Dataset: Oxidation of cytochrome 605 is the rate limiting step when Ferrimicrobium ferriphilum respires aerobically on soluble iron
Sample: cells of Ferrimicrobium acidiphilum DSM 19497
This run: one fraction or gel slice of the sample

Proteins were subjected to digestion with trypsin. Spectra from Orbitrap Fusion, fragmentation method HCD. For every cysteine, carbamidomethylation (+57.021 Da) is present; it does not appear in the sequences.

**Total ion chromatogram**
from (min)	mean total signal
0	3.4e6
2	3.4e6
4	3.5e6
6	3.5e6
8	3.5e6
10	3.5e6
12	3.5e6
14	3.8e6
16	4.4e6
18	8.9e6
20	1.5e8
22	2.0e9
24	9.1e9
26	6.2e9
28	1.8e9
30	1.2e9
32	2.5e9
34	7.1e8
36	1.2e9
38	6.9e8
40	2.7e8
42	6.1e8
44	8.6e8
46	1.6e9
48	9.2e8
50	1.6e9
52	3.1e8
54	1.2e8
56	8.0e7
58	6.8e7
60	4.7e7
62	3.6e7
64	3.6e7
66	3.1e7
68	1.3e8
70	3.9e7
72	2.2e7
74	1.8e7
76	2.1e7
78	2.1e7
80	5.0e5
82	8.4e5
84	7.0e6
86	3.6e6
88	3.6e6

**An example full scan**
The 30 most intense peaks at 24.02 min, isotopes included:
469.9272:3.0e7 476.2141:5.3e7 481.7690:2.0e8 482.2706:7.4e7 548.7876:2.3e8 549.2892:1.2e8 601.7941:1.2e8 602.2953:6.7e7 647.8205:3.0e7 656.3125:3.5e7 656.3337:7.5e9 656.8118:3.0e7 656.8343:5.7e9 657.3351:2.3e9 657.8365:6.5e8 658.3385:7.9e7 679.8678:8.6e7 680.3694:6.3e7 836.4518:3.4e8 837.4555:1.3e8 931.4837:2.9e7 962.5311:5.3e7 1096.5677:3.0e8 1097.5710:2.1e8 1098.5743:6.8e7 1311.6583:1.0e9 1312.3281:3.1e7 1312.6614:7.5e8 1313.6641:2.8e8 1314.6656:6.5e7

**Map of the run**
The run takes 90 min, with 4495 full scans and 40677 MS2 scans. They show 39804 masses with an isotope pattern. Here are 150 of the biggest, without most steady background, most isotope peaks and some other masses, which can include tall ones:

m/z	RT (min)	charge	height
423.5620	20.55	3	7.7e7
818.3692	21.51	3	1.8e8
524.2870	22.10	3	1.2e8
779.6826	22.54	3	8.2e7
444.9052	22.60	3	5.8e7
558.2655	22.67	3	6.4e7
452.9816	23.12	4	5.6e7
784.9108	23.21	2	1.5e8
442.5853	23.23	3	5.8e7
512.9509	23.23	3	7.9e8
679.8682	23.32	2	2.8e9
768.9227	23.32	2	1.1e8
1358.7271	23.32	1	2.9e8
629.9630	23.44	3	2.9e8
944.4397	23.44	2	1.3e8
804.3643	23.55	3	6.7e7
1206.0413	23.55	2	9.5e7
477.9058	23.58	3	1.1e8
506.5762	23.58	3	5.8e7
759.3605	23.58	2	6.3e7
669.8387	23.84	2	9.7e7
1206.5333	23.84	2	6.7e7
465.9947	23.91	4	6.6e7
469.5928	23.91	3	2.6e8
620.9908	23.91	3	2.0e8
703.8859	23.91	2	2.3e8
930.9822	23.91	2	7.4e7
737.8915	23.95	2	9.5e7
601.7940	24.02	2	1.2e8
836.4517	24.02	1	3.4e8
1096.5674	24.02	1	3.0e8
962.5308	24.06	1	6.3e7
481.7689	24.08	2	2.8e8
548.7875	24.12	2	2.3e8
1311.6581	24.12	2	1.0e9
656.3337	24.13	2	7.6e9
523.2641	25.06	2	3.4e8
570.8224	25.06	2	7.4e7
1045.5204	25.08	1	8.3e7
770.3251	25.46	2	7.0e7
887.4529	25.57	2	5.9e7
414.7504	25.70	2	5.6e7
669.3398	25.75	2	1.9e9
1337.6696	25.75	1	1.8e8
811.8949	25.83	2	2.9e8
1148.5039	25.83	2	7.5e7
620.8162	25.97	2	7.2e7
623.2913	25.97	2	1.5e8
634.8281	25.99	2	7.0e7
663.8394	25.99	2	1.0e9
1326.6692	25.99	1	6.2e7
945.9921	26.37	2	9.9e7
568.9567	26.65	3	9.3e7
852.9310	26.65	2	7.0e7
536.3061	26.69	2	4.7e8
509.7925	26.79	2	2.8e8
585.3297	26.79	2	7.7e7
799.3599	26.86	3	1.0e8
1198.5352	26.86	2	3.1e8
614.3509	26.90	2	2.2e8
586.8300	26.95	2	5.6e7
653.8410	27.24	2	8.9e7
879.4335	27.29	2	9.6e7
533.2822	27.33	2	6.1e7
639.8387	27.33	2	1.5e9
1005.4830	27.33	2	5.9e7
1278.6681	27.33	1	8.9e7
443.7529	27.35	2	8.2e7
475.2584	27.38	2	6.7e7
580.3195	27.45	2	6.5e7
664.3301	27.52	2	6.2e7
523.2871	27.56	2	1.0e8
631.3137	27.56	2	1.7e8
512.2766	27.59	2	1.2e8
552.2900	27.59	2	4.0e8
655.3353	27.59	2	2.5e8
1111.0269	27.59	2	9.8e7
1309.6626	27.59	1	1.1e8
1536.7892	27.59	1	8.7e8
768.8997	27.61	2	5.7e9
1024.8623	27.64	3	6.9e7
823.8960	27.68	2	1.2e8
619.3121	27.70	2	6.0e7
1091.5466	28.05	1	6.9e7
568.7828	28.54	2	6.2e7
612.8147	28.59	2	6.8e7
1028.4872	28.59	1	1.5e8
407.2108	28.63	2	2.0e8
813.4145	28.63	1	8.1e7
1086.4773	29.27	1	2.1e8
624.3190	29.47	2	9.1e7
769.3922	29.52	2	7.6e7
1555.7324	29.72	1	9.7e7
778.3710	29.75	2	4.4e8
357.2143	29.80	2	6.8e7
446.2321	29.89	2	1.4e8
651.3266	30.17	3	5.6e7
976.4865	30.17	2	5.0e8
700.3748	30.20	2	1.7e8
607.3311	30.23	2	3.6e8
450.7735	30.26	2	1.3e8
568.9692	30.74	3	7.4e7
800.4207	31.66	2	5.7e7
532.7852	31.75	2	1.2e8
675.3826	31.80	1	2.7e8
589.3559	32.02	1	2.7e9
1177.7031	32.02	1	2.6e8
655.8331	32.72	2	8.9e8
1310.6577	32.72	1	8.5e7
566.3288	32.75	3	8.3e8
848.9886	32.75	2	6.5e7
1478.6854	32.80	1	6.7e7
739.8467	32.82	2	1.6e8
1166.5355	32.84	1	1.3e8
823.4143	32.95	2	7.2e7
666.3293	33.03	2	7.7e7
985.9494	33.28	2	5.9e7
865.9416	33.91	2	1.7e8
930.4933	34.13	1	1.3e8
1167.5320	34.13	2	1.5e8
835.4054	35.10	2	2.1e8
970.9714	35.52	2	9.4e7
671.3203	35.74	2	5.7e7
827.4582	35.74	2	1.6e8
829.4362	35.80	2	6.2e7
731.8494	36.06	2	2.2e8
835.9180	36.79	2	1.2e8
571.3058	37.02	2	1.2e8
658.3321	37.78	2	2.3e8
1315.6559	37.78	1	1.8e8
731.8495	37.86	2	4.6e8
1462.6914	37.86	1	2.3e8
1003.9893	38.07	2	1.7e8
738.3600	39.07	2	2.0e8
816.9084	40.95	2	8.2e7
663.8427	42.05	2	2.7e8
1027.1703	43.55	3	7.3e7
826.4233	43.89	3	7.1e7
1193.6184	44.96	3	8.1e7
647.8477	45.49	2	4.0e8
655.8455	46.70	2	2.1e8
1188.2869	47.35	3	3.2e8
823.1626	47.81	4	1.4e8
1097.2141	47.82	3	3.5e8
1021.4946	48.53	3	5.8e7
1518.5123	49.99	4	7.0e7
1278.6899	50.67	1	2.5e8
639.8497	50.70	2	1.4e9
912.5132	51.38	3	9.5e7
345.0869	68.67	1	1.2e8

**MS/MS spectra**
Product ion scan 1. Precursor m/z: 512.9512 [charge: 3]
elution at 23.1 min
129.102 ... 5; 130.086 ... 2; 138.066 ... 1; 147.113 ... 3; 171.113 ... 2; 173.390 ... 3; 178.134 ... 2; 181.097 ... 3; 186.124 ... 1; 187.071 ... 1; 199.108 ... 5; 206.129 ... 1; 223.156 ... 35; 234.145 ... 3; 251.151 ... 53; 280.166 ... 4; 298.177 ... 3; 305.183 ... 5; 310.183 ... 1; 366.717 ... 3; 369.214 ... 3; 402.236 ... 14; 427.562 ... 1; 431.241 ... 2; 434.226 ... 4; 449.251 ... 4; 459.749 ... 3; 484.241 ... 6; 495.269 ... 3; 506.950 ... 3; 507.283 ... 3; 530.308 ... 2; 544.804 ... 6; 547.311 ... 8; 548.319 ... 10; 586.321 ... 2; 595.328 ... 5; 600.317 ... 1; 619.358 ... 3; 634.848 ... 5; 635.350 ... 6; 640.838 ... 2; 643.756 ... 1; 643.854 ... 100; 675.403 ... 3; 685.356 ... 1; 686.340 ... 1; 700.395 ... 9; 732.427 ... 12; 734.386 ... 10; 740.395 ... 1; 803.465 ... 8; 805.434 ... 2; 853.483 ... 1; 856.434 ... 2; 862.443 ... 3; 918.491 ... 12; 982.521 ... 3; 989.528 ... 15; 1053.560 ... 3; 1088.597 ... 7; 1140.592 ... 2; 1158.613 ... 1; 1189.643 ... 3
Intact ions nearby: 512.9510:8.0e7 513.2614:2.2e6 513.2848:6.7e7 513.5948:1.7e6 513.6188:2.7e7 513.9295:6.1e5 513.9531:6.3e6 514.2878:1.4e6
Top candidate: HLPTVADAGKIEASK [firm]
Explained peaks:
  643.854 y13²⁺
  251.151 b2
  223.156 a2
  989.528 y10
  402.236 y8²⁺
  918.491 y9
  732.427 y7
  734.386 b7
  548.319 b5
  700.395 y14²⁺
  547.311 y5
  803.465 y8
  1088.597 y11
  544.804 y11²⁺
  484.241 internal PTVAD
  635.350 y13-H2O²⁺ M+1
  199.108 internal PT
  129.102 y1-H2O
  595.328 y12²⁺
  634.848 y13-H2O²⁺
  305.183 y3
  449.251 b4
  280.166 internal PTV-H2O
  434.226 y4
  507.283 prec-H2O³⁺ M+1
  147.113 y1
  495.269 y10²⁺
  1189.643 y12
  234.145 y2
  459.749 y9²⁺
  298.177 internal PTV
  506.950 prec-H2O³⁺
  862.443 b9
  366.717 y7²⁺
  675.403 y6
  369.214 internal PTVA
  619.358 b6
  181.097 internal PT-H2O
  171.113 internal VA
  586.321 y12-H2O²⁺
  431.241 b4-H2O
  130.086 y1-NH3
  530.308 b5-H2O
  186.124 internal GK
  187.071 internal AD
  310.183 b6²⁺

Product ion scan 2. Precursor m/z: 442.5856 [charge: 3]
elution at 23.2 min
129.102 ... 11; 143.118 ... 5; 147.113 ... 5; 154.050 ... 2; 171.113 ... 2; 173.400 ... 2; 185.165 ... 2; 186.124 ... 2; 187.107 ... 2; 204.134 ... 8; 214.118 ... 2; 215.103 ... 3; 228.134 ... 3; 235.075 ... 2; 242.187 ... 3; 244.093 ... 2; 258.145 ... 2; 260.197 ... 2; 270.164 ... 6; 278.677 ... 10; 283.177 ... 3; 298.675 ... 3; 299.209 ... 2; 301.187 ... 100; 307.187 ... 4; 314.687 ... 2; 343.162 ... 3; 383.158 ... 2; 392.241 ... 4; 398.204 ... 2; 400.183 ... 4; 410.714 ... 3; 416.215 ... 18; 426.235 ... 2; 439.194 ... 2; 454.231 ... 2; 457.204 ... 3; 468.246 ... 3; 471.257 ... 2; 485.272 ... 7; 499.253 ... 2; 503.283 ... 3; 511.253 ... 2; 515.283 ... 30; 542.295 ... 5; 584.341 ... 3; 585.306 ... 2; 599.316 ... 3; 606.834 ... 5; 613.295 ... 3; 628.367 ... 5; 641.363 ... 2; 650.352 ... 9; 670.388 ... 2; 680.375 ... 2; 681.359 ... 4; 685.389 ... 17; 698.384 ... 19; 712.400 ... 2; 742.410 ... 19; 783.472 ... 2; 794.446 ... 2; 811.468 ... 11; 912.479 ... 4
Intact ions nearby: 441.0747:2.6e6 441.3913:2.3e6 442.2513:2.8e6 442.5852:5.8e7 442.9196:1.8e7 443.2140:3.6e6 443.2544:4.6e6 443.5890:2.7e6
Top candidate: IKENVGGLVDPGK [firm]
Explained peaks:
  301.187 y3
  515.283 y5
  698.384 b7
  742.410 y8
  416.215 y4
  685.389 y7
  811.468 b8
  129.102 y1-H2O
  204.134 y2
  485.272 b4
  143.118 internal GL-CO
  628.367 y6
  147.113 y1
  606.834 y12²⁺
  400.183 internal ENVG
  681.359 b7-NH3
  283.177 y3-H2O
  584.341 b5
  215.103 internal VD
  468.246 b4-NH3
  228.134 internal GGL
  343.162 internal ENV
  242.187 b2
  471.257 internal KENV
  258.145 y5²⁺
  244.093 internal EN
  186.124 y2-H2O
  171.113 internal GL
  314.687 y6²⁺
  670.388 a7
  641.363 b6
  398.204 y4-H2O
  794.446 b8-NH3
  214.118 internal NV
  783.472 a8
  187.107 y2-NH3
  680.375 b7-H2O

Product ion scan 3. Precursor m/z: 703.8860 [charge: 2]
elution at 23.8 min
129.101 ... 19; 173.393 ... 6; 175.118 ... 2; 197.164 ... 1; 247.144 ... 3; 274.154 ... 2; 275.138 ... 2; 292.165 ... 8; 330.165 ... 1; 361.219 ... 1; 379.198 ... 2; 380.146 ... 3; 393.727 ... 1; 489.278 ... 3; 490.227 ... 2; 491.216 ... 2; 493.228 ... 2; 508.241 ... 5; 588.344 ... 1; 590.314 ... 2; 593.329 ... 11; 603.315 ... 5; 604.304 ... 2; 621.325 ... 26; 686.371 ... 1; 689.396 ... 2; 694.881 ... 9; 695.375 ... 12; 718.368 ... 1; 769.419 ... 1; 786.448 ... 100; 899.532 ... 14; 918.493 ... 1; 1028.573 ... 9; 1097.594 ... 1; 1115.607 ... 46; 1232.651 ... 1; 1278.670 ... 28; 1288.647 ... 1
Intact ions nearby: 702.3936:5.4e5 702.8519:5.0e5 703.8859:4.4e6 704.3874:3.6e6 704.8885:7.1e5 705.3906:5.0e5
Top candidate: KYSEIPTVQSVR [firm]
Explained peaks:
  786.448 y7
  1115.607 y10
  1278.670 y11
  621.325 b5
  899.532 y8
  695.375 prec-NH3²⁺
  593.329 a5
  694.881 prec-H2O²⁺
  1028.573 y9
  292.165 b2
  603.315 b5-H2O
  508.241 b4
  380.146 internal YSE
  489.278 y4
  604.304 b5-NH3
  689.396 y6
  491.216 b4-NH3
  275.138 b2-NH3
  493.228 internal YSEI
  274.154 b2-H2O
  490.227 b4-H2O
  175.118 y1
  379.198 b3
  1097.594 y10-H2O
  918.493 b8
  330.165 internal SEI
  769.419 y7-NH3
  588.344 y5
  1232.651 b11
  361.219 y3
  393.727 y7²⁺

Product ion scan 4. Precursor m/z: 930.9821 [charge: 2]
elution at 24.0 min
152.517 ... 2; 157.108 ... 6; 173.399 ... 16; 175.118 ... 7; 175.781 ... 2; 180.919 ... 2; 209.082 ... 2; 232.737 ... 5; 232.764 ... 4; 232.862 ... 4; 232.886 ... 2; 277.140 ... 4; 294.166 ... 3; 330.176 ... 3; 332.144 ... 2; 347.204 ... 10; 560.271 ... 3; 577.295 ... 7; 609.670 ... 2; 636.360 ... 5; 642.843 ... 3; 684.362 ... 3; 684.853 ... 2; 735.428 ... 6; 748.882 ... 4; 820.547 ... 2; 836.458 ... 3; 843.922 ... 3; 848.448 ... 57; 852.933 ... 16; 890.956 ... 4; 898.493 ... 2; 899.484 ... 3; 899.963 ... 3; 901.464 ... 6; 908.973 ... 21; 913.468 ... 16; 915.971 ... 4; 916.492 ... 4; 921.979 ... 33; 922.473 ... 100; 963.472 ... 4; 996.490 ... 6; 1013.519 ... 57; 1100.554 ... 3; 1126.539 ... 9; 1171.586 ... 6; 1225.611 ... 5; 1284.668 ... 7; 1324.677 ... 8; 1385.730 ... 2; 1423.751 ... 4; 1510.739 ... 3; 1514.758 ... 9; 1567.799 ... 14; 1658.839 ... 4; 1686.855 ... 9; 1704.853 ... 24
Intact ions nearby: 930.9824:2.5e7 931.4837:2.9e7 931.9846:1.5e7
Top candidate: RHGSVVVYDSALTETAR [firm]
Explained peaks:
  922.473 prec-NH3²⁺
  1013.519 b9
  848.448 y8
  921.979 prec-H2O²⁺
  1704.853 y16
  852.933 y16²⁺
  1567.799 y15
  347.204 y3
  1514.758 b14
  1686.855 b16
  1126.539 y10
  1324.677 y12
  175.118 y1
  577.295 y5
  1284.668 b12
  1171.586 b11
  157.108 y1-H2O
  735.428 b7
  996.490 b9-NH3
  636.360 b6
  1225.611 y11
  963.472 y9
  277.140 b2-NH3
  748.882 b14-H2O²⁺
  1423.751 y13
  560.271 y5-NH3
  330.176 y3-NH3
  684.362 b13-H2O²⁺
  642.843 b12²⁺
  843.922 b16²⁺
  1100.554 b10
  294.166 b2
  898.493 b8
  1385.730 b13
  684.853 b13-NH3²⁺
  332.144 internal TET

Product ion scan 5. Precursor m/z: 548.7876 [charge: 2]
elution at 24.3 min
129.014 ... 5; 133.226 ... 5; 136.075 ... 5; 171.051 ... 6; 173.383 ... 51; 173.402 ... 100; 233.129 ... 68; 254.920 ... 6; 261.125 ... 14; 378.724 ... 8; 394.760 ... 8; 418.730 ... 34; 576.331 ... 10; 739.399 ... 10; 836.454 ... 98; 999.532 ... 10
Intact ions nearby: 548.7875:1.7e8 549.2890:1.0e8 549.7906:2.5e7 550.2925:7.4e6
Top candidate: PYPYSVTAAK [good]
Explained peaks:
  836.454 y8
  233.129 a2
  418.730 y8²⁺
  261.125 b2
  999.532 y9
  576.331 y6
  739.399 y7
  136.075 immonium Y

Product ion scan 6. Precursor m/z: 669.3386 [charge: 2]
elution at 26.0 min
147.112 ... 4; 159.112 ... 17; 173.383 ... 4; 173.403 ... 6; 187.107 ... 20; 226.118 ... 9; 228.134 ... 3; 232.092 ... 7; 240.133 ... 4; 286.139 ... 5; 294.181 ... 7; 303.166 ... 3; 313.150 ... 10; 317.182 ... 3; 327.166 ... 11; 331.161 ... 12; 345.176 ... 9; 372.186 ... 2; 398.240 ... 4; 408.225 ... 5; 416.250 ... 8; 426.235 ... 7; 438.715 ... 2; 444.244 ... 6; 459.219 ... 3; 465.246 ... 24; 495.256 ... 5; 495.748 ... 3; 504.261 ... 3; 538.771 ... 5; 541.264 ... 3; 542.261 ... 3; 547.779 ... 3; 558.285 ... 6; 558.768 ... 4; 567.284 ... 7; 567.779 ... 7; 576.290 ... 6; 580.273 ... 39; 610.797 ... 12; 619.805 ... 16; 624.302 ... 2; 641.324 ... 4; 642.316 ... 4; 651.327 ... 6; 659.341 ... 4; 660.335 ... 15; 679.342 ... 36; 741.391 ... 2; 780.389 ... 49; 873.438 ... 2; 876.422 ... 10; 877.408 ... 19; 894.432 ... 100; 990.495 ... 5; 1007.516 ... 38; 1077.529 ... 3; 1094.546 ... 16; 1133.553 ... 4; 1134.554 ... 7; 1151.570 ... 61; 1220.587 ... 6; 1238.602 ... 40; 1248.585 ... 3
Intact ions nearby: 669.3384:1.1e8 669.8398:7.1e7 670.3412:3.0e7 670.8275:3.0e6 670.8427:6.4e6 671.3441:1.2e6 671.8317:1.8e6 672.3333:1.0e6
Top candidate: VSGSLNTVDGNFK [firm]
Explained peaks:
  894.432 y8
  1151.570 y11
  780.389 y7
  1238.602 y12
  580.273 y5
  1007.516 y9
  679.342 y6
  465.246 y4
  187.107 b2
  877.408 y8-NH3
  159.112 a2
  1094.546 y10
  619.805 y12²⁺
  660.335 prec-H2O²⁺
  610.797 y12-H2O²⁺
  331.161 b4
  876.422 y8-H2O
  313.150 b4-H2O
  345.176 internal SGSL
  226.118 b3-H2O
  416.250 a5
  567.779 y11-NH3²⁺
  232.092 internal SGS
  426.235 b5-H2O
  1134.554 y11-NH3
  567.284 y11-H2O²⁺
  294.181 y2
  1220.587 y12-H2O
  444.244 b5
  576.290 y11²⁺
  558.285 b6
  408.225 y3
  990.495 y9-NH3
  538.771 y10-H2O²⁺
  495.256 y9-H2O²⁺
  1133.553 y11-H2O
  642.316 b7-NH3
  659.341 b7
  147.112 y1
  641.324 b7-H2O
  504.261 y9²⁺
  541.264 b6-NH3
  1077.529 y10-NH3
  495.748 y9-NH3²⁺
  303.166 a4
  228.134 internal LN
  547.779 y10²⁺
  372.186 internal GSLN
  873.438 b9
  438.715 y8-H2O²⁺

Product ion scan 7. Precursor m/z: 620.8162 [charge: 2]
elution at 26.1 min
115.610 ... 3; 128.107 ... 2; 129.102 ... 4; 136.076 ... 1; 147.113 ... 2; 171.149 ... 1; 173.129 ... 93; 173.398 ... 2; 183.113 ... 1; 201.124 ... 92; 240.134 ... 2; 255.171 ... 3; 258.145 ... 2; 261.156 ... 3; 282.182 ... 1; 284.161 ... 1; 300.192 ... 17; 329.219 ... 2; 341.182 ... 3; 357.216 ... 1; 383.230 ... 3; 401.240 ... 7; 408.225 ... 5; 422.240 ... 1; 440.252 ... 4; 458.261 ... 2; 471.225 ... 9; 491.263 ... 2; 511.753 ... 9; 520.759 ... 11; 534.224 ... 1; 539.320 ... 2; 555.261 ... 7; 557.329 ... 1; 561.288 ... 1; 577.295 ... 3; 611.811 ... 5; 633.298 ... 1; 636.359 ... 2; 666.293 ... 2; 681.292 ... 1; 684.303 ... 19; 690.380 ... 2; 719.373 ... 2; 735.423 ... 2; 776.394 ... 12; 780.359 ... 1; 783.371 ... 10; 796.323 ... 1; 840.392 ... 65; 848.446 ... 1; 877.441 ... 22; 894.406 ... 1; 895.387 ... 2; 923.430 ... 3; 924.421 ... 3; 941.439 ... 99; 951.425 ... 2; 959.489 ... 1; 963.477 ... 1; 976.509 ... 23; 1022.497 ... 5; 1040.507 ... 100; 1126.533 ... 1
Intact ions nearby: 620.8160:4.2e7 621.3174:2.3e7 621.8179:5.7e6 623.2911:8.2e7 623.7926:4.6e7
Top candidate: TVVTGVEM[Oxidation]FNK [firm]
Explained peaks:
  1040.507 y9
  941.439 y8
  173.129 a2
  201.124 b2
  840.392 y7
  976.509 y9-CH4SO
  877.441 y8-CH4SO
  684.303 y5
  300.192 b3
  776.394 y7-CH4SO
  520.759 y9²⁺
  783.371 y6
  511.753 y9-H2O²⁺
  471.225 y8²⁺
  555.261 y4
  401.240 b4
  1022.497 y9-H2O
  408.225 y3
  611.811 prec-H2O²⁺
  129.102 y1-H2O
  440.252 b5-H2O
  923.430 y8-H2O
  261.156 y2
  924.421 y8-NH3
  383.230 b4-H2O
  458.261 b5
  147.113 y1
  240.134 internal VTG-H2O
  666.293 y5-H2O
  719.373 y6-CH4SO
  539.320 b6-H2O
  491.263 y4-CH4SO
  258.145 internal VTG
  183.113 b2-H2O
  357.216 internal VVTG
  557.329 b6
  561.288 y10-H2O²⁺
  282.182 b3-H2O

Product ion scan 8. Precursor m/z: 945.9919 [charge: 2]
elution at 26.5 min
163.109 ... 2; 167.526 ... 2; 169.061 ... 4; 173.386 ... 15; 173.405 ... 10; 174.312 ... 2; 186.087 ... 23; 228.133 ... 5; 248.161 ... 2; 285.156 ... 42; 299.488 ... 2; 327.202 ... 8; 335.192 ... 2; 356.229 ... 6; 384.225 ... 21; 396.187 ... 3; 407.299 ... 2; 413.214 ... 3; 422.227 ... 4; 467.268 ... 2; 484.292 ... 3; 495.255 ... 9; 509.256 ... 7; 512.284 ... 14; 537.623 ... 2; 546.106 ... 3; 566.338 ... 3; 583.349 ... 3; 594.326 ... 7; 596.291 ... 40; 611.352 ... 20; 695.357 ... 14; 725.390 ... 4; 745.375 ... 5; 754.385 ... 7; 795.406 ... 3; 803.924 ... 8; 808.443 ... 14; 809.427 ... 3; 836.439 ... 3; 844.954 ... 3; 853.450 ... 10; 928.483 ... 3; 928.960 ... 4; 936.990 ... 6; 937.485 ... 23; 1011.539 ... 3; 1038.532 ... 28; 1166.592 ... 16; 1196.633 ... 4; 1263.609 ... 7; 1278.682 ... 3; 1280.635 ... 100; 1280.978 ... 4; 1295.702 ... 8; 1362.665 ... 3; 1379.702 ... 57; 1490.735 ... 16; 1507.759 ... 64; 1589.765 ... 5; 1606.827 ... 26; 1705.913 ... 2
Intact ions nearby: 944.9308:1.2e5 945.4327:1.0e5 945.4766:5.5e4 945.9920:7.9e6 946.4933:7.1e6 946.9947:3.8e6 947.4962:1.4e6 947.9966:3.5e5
Top candidate: GQVVQVNQTELVSSSSTK [firm]
Explained peaks:
  1280.635 y12
  1507.759 y14
  1379.702 y13
  285.156 b3
  596.291 y6
  1038.532 y10
  1606.827 y15
  186.087 b2
  937.485 y9
  384.225 b4
  611.352 b6
  1166.592 y11
  1490.735 y14-NH3
  808.443 y8
  695.357 y7
  512.284 b5
  853.450 b8
  495.255 b5-NH3
  327.202 internal QVV
  1295.702 b12
  803.924 y15²⁺
  754.385 y14²⁺
  509.256 y5
  1263.609 y12-NH3
  594.326 b6-NH3
  936.990 prec-H2O²⁺
  356.229 a4
  745.375 y14-H2O²⁺
  228.133 internal QV
  422.227 y4
  725.390 b7
  1196.633 b11
  169.061 b2-NH3
  1278.682 b12-NH3
  484.292 a5
  1362.665 y13-NH3
  795.406 y15-NH3²⁺
  836.439 b8-NH3
  1705.913 y16
  335.192 y3
  248.161 y2

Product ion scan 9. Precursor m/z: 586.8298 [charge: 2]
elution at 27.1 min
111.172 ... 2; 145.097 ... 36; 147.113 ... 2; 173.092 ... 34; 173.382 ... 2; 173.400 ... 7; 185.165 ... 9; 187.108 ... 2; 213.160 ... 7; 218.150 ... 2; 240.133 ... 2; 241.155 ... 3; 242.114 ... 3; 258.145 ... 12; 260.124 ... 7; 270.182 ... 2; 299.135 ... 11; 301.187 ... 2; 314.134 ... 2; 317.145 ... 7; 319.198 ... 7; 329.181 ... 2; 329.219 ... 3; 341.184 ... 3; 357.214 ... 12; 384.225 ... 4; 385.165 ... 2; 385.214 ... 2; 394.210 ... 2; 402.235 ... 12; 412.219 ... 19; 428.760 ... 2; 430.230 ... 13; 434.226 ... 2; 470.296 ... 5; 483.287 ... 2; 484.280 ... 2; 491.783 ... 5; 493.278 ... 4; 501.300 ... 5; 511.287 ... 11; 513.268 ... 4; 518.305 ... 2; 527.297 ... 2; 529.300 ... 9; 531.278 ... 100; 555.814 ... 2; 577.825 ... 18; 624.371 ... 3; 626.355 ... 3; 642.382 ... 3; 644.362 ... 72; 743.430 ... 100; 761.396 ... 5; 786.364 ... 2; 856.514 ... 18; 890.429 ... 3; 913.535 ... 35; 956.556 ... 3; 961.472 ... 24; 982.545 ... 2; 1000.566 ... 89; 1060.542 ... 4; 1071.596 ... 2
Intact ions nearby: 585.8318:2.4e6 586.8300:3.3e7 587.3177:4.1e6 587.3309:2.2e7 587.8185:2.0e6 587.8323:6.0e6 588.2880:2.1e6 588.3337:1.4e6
Top candidate: TASGLVIPDTAK [firm]
Explained peaks:
  531.278 y5
  743.430 y7
  1000.566 y10
  644.362 y6
  145.097 a2
  913.535 y9
  173.092 b2
  412.219 b5-H2O
  577.825 prec-H2O²⁺
  856.514 y8
  430.230 b5
  402.235 a5
  258.145 internal SGL
  357.214 internal SGLV
  511.287 b6-H2O
  299.135 b4-H2O
  185.165 internal LV-CO
  529.300 b6
  319.198 y3
  260.124 b3
  213.160 internal LV
  317.145 b4
  501.300 a6
  491.783 y10-H2O²⁺
  513.268 y5-H2O
  624.371 b7-H2O
  642.382 b7
  626.355 y6-H2O
  242.114 b3-H2O
  301.187 y3-H2O
  314.134 internal PDT
  240.133 internal SGL-H2O
  218.150 y2
  527.297 y11-H2O²⁺
  329.181 internal ASGL
  270.182 internal GLV
  1071.596 y11
  428.760 y8²⁺
  434.226 y4
  147.113 y1

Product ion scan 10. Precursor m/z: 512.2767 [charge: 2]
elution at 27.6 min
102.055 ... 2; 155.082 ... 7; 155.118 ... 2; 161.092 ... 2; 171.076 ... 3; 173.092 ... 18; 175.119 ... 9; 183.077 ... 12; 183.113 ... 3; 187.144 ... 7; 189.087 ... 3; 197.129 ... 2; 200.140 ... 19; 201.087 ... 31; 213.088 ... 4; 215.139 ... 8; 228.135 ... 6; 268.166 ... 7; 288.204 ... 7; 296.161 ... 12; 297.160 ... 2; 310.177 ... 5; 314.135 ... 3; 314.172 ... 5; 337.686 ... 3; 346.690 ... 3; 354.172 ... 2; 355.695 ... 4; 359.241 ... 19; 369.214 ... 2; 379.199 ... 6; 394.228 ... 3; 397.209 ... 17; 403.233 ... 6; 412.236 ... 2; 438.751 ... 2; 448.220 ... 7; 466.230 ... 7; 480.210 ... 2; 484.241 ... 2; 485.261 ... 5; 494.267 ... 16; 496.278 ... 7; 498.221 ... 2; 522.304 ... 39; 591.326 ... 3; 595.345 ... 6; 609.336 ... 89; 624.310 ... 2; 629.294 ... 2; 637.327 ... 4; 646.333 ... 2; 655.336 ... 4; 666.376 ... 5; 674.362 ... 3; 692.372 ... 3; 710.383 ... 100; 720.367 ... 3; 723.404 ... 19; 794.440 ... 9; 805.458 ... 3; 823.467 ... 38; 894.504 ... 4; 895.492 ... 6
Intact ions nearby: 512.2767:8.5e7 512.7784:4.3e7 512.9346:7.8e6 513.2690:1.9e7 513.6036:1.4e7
Top candidate: EALTSYALR [firm]
Explained peaks:
  710.383 y6
  609.336 y5
  522.304 y4
  823.467 y7
  201.087 b2
  359.241 y3
  173.092 a2
  397.209 b4-H2O
  296.161 b3-H2O
  183.077 b2-H2O
  175.119 y1
  215.139 internal LT
  187.144 internal LT-CO
  288.204 y2
  403.233 y7-H2O²⁺
  314.172 b3
  355.695 y6²⁺
  894.504 y8
  189.087 internal TS
  171.076 internal TS-H2O
  692.372 y6-H2O
  591.326 y5-H2O
  346.690 y6-H2O²⁺
  805.458 y7-H2O
  102.055 a1
  438.751 y8-H2O²⁺
  412.236 y7²⁺
  161.092 internal TS-CO
  197.129 internal LT-H2O
  484.241 b5-H2O

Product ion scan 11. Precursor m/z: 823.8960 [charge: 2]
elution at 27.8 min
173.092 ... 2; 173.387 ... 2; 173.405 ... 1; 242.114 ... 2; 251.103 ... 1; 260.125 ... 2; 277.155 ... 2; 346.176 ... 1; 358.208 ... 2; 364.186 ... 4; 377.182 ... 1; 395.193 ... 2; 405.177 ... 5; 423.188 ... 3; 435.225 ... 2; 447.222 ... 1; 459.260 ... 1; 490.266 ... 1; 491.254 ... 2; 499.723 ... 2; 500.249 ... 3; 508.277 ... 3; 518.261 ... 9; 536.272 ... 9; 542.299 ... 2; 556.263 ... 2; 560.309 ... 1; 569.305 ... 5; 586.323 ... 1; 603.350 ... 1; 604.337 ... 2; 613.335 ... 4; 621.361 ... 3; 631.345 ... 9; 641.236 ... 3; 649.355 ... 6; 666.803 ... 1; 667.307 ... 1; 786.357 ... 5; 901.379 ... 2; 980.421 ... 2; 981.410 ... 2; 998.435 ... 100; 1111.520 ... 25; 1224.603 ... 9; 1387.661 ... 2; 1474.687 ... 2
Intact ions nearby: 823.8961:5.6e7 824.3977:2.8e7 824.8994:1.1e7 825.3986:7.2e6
Top candidate: TASYLLPDGCPNPNK [firm]
Explained peaks:
  998.435 y9
  1111.520 y10
  518.261 b5-H2O
  631.345 b6-H2O
  536.272 b5
  1224.603 y11
  649.355 b6
  569.305 y5
  405.177 b4-H2O
  786.357 y7
  364.186 internal SYL
  508.277 a5
  423.188 b4
  641.236 internal PDGCPN
  621.361 a6
  981.410 y9-NH3
  358.208 y3
  901.379 y8
  499.723 y9²⁺
  277.155 internal YL
  173.092 b2
  556.263 y10²⁺
  242.114 b3-H2O
  980.421 y9-H2O
  1387.661 y12
  435.225 internal ASYL
  1474.687 y13
  395.193 a4
  260.125 b3
  251.103 internal SY
  346.176 internal SYL-H2O

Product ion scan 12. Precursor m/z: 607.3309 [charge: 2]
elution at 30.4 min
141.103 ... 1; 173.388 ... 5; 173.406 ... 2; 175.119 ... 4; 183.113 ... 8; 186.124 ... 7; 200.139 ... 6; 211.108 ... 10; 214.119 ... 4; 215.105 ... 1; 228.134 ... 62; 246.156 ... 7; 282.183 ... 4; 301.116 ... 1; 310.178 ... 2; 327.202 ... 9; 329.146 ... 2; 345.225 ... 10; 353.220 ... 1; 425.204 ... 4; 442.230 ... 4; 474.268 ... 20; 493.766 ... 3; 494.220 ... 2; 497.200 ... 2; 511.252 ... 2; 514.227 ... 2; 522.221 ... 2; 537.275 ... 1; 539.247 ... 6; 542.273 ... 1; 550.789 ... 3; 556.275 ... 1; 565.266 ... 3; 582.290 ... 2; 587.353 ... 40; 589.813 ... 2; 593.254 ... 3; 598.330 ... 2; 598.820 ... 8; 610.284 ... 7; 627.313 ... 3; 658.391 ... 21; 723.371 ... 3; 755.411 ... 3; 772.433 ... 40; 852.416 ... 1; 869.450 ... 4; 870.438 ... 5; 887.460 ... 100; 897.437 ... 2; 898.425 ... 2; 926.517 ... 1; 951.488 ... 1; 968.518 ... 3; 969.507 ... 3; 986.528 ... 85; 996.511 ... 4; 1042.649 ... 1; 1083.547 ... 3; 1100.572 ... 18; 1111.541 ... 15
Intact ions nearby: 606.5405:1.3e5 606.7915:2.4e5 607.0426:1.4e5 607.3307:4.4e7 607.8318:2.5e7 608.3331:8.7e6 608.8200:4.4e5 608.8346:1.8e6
Top candidate: LNVDNALQ[Deamidated]VAR [firm]
Explained peaks:
  887.460 y8
  986.528 y9
  228.134 b2
  587.353 y5
  772.433 y7
  658.391 y6
  474.268 y4
  1100.572 y10
  345.225 y3
  211.108 b2-NH3
  327.202 b3
  598.820 prec-NH3²⁺
  246.156 y2
  610.284 b6-NH3
  186.124 internal NV-CO
  200.139 a2
  539.247 b5-NH3
  870.438 y8-NH3
  214.119 internal NV
  175.119 y1
  442.230 b4
  425.204 b4-NH3
  627.313 b6
  723.371 b7-NH3
  1083.547 y10-NH3
  969.507 y9-NH3
  493.766 y9²⁺
  755.411 y7-NH3
  550.789 y10²⁺
  598.330 prec-H2O²⁺
  329.146 internal NVD
  310.178 b3-NH3
  215.105 internal VD
  951.488 b9-NH3
  852.416 b8-NH3
  542.273 y10-NH3²⁺
  301.116 internal DNA
  556.275 b5

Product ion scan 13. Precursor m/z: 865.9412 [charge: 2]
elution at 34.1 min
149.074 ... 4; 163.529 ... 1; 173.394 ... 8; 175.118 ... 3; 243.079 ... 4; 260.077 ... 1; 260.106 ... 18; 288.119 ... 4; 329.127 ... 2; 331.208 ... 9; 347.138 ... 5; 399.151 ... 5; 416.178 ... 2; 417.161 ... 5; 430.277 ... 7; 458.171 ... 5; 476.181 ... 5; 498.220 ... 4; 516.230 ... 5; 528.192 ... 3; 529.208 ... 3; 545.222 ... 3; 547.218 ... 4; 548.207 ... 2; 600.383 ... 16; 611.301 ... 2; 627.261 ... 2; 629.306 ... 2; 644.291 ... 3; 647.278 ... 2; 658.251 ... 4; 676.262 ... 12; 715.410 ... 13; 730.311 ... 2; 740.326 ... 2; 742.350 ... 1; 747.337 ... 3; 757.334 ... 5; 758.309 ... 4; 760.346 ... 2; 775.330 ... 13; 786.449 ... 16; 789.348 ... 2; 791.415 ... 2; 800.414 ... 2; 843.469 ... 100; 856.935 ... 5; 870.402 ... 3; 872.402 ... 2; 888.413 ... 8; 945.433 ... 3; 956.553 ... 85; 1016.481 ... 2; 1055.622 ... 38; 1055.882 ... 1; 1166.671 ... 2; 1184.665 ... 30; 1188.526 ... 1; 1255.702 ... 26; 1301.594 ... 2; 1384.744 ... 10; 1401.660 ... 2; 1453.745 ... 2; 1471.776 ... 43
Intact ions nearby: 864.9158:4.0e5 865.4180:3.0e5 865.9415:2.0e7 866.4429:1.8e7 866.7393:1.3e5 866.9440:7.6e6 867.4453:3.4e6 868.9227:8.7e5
Top candidate: MQSEAEVLGADGIVGVR [firm]
Explained peaks:
  843.469 y9
  956.553 y10
  1471.776 y15
  1055.622 y11
  1184.665 y12
  1255.702 y13
  260.106 b2
  786.449 y8
  600.383 y6
  715.410 y7
  775.330 b7
  676.262 b6
  1384.744 y14
  331.208 y3
  888.413 b8
  430.277 y4
  856.935 prec-H2O²⁺
  347.138 b3
  476.181 b4
  458.171 b4-H2O
  417.161 internal SEAE
  658.251 b6-H2O
  243.079 b2-NH3
  288.119 internal SEA
  758.309 b7-NH3
  547.218 b5
  870.402 b8-H2O
  175.118 y1
  529.208 b5-H2O
  945.433 b9
  747.337 a7
  416.178 internal QSEA
  1016.481 b10
  1301.594 b13
  329.127 b3-H2O
  800.414 y16²⁺
  791.415 y16-H2O²⁺
  1188.526 b12

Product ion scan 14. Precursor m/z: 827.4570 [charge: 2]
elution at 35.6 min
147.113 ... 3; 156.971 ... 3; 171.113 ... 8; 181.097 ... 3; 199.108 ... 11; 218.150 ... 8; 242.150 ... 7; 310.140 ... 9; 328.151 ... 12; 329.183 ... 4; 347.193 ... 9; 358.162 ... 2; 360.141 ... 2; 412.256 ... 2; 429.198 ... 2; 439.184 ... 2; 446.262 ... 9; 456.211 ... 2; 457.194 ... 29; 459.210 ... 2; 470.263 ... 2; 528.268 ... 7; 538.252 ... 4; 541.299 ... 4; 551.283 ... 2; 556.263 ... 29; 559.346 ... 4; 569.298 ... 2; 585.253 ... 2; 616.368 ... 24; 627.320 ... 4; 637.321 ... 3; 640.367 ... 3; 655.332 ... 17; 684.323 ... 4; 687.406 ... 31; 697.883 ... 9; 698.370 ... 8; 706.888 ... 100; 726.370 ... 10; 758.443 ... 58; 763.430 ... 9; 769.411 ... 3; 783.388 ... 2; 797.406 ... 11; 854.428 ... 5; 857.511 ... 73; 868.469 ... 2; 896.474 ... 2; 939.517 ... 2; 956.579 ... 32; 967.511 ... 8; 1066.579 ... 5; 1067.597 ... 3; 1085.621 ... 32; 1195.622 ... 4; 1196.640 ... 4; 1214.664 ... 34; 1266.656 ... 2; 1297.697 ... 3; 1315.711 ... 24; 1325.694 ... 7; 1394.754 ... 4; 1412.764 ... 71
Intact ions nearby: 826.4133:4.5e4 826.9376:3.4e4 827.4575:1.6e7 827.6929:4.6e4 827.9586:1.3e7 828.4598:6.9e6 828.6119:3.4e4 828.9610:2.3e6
Top candidate: GAIPTEEVVAAGLVEAK [firm]
Explained peaks:
  706.888 y14²⁺
  857.511 y9
  1412.764 y14
  758.443 y8
  1214.664 y12
  956.579 y10
  1085.621 y11
  687.406 y7
  556.263 internal PTEEV
  457.194 internal PTEE
  1315.711 y13
  616.368 y6
  655.332 internal PTEEVV
  328.151 internal PTE
  797.406 b8
  199.108 internal PT
  310.140 internal PTE-H2O
  763.430 y15²⁺
  697.883 y14-H2O²⁺
  446.262 y4
  347.193 y3
  218.150 y2
  698.370 y14-NH3²⁺
  967.511 b10
  171.113 internal VA
  242.150 b3
  541.299 a6
  559.346 y5
  329.183 y3-H2O
  1394.754 y14-H2O
  769.411 a8
  181.097 internal PT-H2O
  147.113 y1
  1297.697 y13-H2O
  360.141 internal TEE
  569.298 b6
  358.162 internal EEV
  939.517 a10
  896.474 b9
  459.210 internal TEEV
  551.283 b6-H2O

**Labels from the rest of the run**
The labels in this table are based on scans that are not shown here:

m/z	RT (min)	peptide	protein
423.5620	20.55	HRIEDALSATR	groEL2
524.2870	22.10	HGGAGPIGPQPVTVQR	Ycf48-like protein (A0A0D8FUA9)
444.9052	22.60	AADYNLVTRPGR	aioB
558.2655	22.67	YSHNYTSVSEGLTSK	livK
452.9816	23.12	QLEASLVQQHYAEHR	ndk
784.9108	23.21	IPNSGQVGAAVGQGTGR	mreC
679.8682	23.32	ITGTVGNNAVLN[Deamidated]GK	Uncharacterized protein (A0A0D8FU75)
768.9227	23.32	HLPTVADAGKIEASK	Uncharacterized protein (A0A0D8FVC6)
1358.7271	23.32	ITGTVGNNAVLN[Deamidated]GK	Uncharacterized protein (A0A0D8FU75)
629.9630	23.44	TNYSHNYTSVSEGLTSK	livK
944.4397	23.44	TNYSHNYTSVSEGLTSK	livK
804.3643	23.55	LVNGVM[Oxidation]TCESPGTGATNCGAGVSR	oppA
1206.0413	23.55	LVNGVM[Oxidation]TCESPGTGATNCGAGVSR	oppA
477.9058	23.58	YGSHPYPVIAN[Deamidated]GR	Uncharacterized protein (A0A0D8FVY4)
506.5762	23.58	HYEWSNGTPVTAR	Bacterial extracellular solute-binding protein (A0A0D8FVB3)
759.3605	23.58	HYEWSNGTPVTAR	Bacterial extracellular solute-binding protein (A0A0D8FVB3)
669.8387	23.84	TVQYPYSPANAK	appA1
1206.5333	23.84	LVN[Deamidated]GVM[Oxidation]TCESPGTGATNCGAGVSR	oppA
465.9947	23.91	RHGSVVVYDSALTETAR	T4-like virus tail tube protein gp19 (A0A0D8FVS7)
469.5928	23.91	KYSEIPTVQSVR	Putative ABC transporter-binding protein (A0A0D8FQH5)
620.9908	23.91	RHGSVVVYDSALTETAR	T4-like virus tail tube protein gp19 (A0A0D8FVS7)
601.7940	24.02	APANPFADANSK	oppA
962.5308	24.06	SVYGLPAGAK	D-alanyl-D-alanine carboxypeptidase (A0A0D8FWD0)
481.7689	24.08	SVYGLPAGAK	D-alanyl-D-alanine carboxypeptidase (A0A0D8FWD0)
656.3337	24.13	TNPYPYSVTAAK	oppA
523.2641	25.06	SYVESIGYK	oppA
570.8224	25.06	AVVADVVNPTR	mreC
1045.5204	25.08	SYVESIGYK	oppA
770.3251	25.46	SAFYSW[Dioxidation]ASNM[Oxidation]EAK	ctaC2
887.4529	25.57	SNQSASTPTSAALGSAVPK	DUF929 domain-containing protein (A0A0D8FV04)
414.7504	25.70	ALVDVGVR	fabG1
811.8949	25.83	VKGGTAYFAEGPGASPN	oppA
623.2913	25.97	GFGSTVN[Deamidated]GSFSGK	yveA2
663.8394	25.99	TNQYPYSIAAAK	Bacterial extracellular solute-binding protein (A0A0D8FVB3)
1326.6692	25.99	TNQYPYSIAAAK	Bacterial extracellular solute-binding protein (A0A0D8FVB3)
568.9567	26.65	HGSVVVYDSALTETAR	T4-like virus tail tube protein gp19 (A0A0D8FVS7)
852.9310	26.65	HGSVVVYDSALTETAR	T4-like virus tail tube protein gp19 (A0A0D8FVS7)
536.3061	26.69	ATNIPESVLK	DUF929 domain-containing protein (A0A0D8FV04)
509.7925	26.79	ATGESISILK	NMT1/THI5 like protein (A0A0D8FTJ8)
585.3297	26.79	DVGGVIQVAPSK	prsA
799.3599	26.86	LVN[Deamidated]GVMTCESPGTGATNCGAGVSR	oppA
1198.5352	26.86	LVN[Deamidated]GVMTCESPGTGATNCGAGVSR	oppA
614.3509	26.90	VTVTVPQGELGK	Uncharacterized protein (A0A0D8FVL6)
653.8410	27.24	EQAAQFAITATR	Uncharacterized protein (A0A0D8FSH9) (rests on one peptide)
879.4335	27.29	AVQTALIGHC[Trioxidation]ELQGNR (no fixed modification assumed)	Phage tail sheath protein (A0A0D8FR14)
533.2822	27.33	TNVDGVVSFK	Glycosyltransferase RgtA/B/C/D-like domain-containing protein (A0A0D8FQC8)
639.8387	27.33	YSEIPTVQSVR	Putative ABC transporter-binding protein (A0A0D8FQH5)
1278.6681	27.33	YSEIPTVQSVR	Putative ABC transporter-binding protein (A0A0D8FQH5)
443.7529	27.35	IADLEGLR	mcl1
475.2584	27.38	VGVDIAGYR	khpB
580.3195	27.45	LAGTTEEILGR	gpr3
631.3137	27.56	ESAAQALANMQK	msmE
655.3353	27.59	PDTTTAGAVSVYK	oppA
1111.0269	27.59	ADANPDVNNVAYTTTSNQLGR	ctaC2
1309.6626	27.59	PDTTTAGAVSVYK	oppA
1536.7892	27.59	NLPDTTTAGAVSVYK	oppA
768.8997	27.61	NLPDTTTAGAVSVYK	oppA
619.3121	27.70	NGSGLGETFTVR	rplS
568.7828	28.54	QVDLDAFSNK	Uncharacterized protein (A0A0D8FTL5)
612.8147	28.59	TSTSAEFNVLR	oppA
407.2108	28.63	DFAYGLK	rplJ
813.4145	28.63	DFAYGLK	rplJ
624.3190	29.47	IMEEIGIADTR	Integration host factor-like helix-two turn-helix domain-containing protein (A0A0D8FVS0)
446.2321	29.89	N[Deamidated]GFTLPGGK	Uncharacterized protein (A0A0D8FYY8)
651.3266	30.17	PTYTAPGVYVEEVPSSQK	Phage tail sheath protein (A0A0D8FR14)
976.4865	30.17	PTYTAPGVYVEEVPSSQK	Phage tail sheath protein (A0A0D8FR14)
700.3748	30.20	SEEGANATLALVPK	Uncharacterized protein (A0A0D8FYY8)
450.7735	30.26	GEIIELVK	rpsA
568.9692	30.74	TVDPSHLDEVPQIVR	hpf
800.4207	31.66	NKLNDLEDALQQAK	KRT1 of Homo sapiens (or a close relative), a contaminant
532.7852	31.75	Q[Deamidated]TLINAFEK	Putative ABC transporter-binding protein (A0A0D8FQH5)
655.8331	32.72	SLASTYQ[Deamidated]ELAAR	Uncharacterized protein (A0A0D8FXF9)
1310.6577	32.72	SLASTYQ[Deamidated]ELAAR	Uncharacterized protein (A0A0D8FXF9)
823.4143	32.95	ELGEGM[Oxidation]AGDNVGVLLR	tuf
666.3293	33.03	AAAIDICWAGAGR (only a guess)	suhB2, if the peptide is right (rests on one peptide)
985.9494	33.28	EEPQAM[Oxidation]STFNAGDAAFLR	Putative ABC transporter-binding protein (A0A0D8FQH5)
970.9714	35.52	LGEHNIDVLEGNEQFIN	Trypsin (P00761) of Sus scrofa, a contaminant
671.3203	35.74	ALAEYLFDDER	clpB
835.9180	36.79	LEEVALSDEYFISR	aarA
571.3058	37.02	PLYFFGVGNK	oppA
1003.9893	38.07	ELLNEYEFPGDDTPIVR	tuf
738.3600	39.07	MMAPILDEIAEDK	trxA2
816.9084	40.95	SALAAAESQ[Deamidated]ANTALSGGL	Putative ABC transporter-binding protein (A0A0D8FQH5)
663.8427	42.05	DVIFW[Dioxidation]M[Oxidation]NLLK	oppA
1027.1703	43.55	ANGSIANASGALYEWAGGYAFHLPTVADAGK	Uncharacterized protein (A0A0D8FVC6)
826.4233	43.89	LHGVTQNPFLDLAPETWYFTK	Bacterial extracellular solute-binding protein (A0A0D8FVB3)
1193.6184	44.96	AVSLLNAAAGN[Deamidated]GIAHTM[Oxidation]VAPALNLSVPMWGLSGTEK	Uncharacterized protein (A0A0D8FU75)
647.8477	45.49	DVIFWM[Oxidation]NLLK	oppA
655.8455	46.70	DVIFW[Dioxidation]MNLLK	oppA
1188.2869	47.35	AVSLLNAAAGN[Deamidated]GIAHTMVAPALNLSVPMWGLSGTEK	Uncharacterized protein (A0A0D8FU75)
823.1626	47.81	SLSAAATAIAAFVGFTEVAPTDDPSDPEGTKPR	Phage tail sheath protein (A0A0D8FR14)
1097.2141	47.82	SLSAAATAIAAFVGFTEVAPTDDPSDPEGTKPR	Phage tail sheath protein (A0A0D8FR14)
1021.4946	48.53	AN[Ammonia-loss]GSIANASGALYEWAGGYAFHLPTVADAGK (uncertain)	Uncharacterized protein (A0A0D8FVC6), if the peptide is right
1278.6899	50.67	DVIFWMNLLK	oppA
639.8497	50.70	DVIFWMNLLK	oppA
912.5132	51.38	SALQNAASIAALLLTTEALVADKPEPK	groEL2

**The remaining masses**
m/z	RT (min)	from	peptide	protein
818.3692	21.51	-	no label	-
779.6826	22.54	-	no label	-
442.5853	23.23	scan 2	IKENVGGLVDPGK	secF
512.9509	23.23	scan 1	HLPTVADAGKIEASK	Uncharacterized protein (A0A0D8FVC6)
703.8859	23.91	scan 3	KYSEIPTVQSVR	Putative ABC transporter-binding protein (A0A0D8FQH5)
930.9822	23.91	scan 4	RHGSVVVYDSALTETAR	T4-like virus tail tube protein gp19 (A0A0D8FVS7)
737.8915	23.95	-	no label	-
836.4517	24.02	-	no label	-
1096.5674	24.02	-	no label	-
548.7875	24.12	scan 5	PYPYSVTAAK	oppA
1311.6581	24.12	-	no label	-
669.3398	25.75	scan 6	VSGSLNTVDGNFK	livK
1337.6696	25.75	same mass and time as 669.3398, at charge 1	VSGSLNTVDGNFK	livK
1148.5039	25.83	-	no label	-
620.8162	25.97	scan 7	TVVTGVEM[Oxidation]FNK	tuf
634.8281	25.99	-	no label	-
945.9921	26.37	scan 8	GQVVQVNQTELVSSSSTK	Lipoprotein (A0A0D8FV87)
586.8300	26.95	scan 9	TASGLVIPDTAK	groS1
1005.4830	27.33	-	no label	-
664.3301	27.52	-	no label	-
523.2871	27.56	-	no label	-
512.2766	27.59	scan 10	EALTSYALR	pepN
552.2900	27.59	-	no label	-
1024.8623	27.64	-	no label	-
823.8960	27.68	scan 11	TASYLLPDGCPNPNK	cypB
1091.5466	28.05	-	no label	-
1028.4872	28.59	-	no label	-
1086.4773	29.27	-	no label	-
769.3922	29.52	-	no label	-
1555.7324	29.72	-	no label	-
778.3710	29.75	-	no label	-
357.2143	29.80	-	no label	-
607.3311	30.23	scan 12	LNVDNALQ[Deamidated]VAR	trxA2
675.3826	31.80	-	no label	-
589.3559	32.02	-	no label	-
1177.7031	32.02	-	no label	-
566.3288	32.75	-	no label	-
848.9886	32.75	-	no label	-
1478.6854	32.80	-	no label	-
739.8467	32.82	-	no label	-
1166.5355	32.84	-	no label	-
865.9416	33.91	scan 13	MQSEAEVLGADGIVGVR	Heavy metal-binding domain-containing protein (A0A0D8FQK1)
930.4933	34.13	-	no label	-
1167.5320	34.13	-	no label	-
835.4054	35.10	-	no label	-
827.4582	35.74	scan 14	GAIPTEEVVAAGLVEAK	pnp
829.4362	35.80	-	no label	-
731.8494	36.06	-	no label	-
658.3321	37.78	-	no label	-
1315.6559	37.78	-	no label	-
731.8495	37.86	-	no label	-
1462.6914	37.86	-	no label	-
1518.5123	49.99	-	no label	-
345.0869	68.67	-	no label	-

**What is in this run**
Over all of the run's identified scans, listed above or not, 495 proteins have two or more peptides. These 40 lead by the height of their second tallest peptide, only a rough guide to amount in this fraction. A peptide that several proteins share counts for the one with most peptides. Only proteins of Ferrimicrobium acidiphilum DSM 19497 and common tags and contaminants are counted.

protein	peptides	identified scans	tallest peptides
Periplasmic oligopeptide-binding protein (oppA, A0A0D8FXN5)	79	2483	7.6e9 5.7e9 1.4e9
Phage tail sheath protein (FEAC_28460, A0A0D8FR14)	26	1148	5.0e8 3.5e8 9.6e7
Uncharacterized protein (FEAC_24950, A0A0D8FU75)	8	153	2.8e9 3.2e8 2.2e7
Leucine-specific-binding protein (livK, A0A0D8FQH3)	26	219	1.9e9 2.9e8 6.4e7
Putative ABC transporter-binding protein (FEAC_27220, A0A0D8FQH5)	30	271	1.5e9 2.6e8 1.2e8
Thioredoxin (trxA2, A0A0D8FT52)	10	187	3.6e8 2.0e8 4.7e7
Uncharacterized protein (FEAC_00890, A0A0D8FYY8)	5	57	1.7e8 1.4e8 1.9e7
T4-like virus tail tube protein gp19 (FEAC_09130, A0A0D8FVS7)	10	92	2.0e8 9.3e7 3.9e7
Chaperonin GroEL (groEL2, A0A0D8FX83)	14	133	9.5e7 7.7e7 1.2e7
Cell shape-determining protein MreC (mreC, A0A0D8FXX3)	8	59	1.5e8 7.4e7 4.7e7
Uncharacterized protein (FEAC_09450, A0A0D8FVC6)	14	129	7.9e8 7.3e7 9.3e6
Elongation factor Tu (tuf, A0A0D8FWX0)	18	137	1.7e8 7.2e7 7.2e7
Bacterial extracellular solute-binding protein (FEAC_09250, A0A0D8FVB3)	19	165	1.0e9 7.1e7 6.3e7
cytochrome-c oxidase (ctaC2, A0A0D8FR91)	9	56	9.8e7 7.0e7 3.6e7
D-alanyl-D-alanine carboxypeptidase (FEAC_08450, A0A0D8FWD0)	10	44	2.8e8 6.1e7 2.9e7
DUF929 domain-containing protein (FEAC_12650, A0A0D8FV04)	10	76	4.7e8 5.9e7 4.1e7
Malyl-CoA lyase (mcl1, A0A0D8FWP4)	9	56	8.2e7 5.6e7 3.4e7
Chaperone protein ClpB (clpB, A0A0D8FVV8)	10	35	5.7e7 5.5e7 2.9e7
Ycf48-like protein (FEAC_23920, A0A0D8FUA9)	6	31	1.2e8 5.5e7 2.5e7
30S ribosomal protein S1 (rpsA, A0A0D8FSJ1)	10	93	1.3e8 5.0e7 4.9e7
Adenosylhomocysteinase (ahcY, A0A0D8FXT6)	6	43	5.6e7 4.6e7 3.4e7
Aspartyl/asparaginyl beta-hydroxylase (FEAC_21390, A0A0D8FS92)	6	39	5.4e7 4.6e7 1.4e7
Heavy metal-binding domain-containing protein (FEAC_28580, A0A0D8FQK1)	6	97	1.7e8 3.9e7 1.5e6
Integration host factor-like helix-two turn-helix domain-containing protein (FEAC_19520, A0A0D8FVS0)	4	40	9.1e7 3.7e7 2.0e6
Oligopeptide transport system permease protein OppC (oppC2, A0A0D8FYW6)	2	23	4.5e7 3.6e7
Trypsin (P00761, Sus scrofa), a common contaminant	4	17	9.4e7 3.0e7 7.2e6
Oligopeptide-binding protein AppA (appA1, A0A0D8FR19)	8	43	9.7e7 2.7e7 8.7e6
DNA-directed RNA polymerase subunit beta' (rpoC, A0A0D8FX28)	22	93	2.9e7 2.6e7 2.2e7
cysteine-S-conjugate beta-lyase (patB, A0A0D8FX10)	9	65	3.7e7 2.5e7 7.9e6
non-specific serine/threonine protein kinase (pknB1, A0A0D8FTE6)	10	25	3.5e7 2.5e7 9.9e6
ATP synthase subunit beta (atpD1, A0A0D8FYN2)	12	67	4.4e7 2.4e7 7.8e6
Foldase protein PrsA (prsA, A0A0D8FUV8)	6	32	7.7e7 2.4e7 1.4e7
L-glyceraldehyde 3-phosphate reductase (gpr3, A0A0D8FSN1)	2	12	6.5e7 2.4e7
Small ribosomal subunit protein uS3 (rpsC, A0A0D8FWT4)	3	10	2.5e7 2.4e7 1.3e6
UPF0145 protein FEAC_18460 (FEAC_18460, A0A0D8FVT5)	4	28	2.5e7 2.3e7 1.8e7
Lipoprotein (FEAC_17750, A0A0D8FT10)	8	21	3.0e7 2.3e7 1.1e7
Co-chaperonin GroES (groS1, A0A0D8FX15)	5	546	5.6e7 2.0e7 3.8e6
Chromosome partition protein Smc (smc2, A0A0D8FWG2)	4	33	2.1e7 2.0e7 1.7e7
Lipoprotein (FEAC_10140, A0A0D8FVK3)	2	11	3.4e7 1.9e7
Ribonuclease G (rng, A0A0D8FY37)	3	23	2.0e7 1.8e7 5.6e6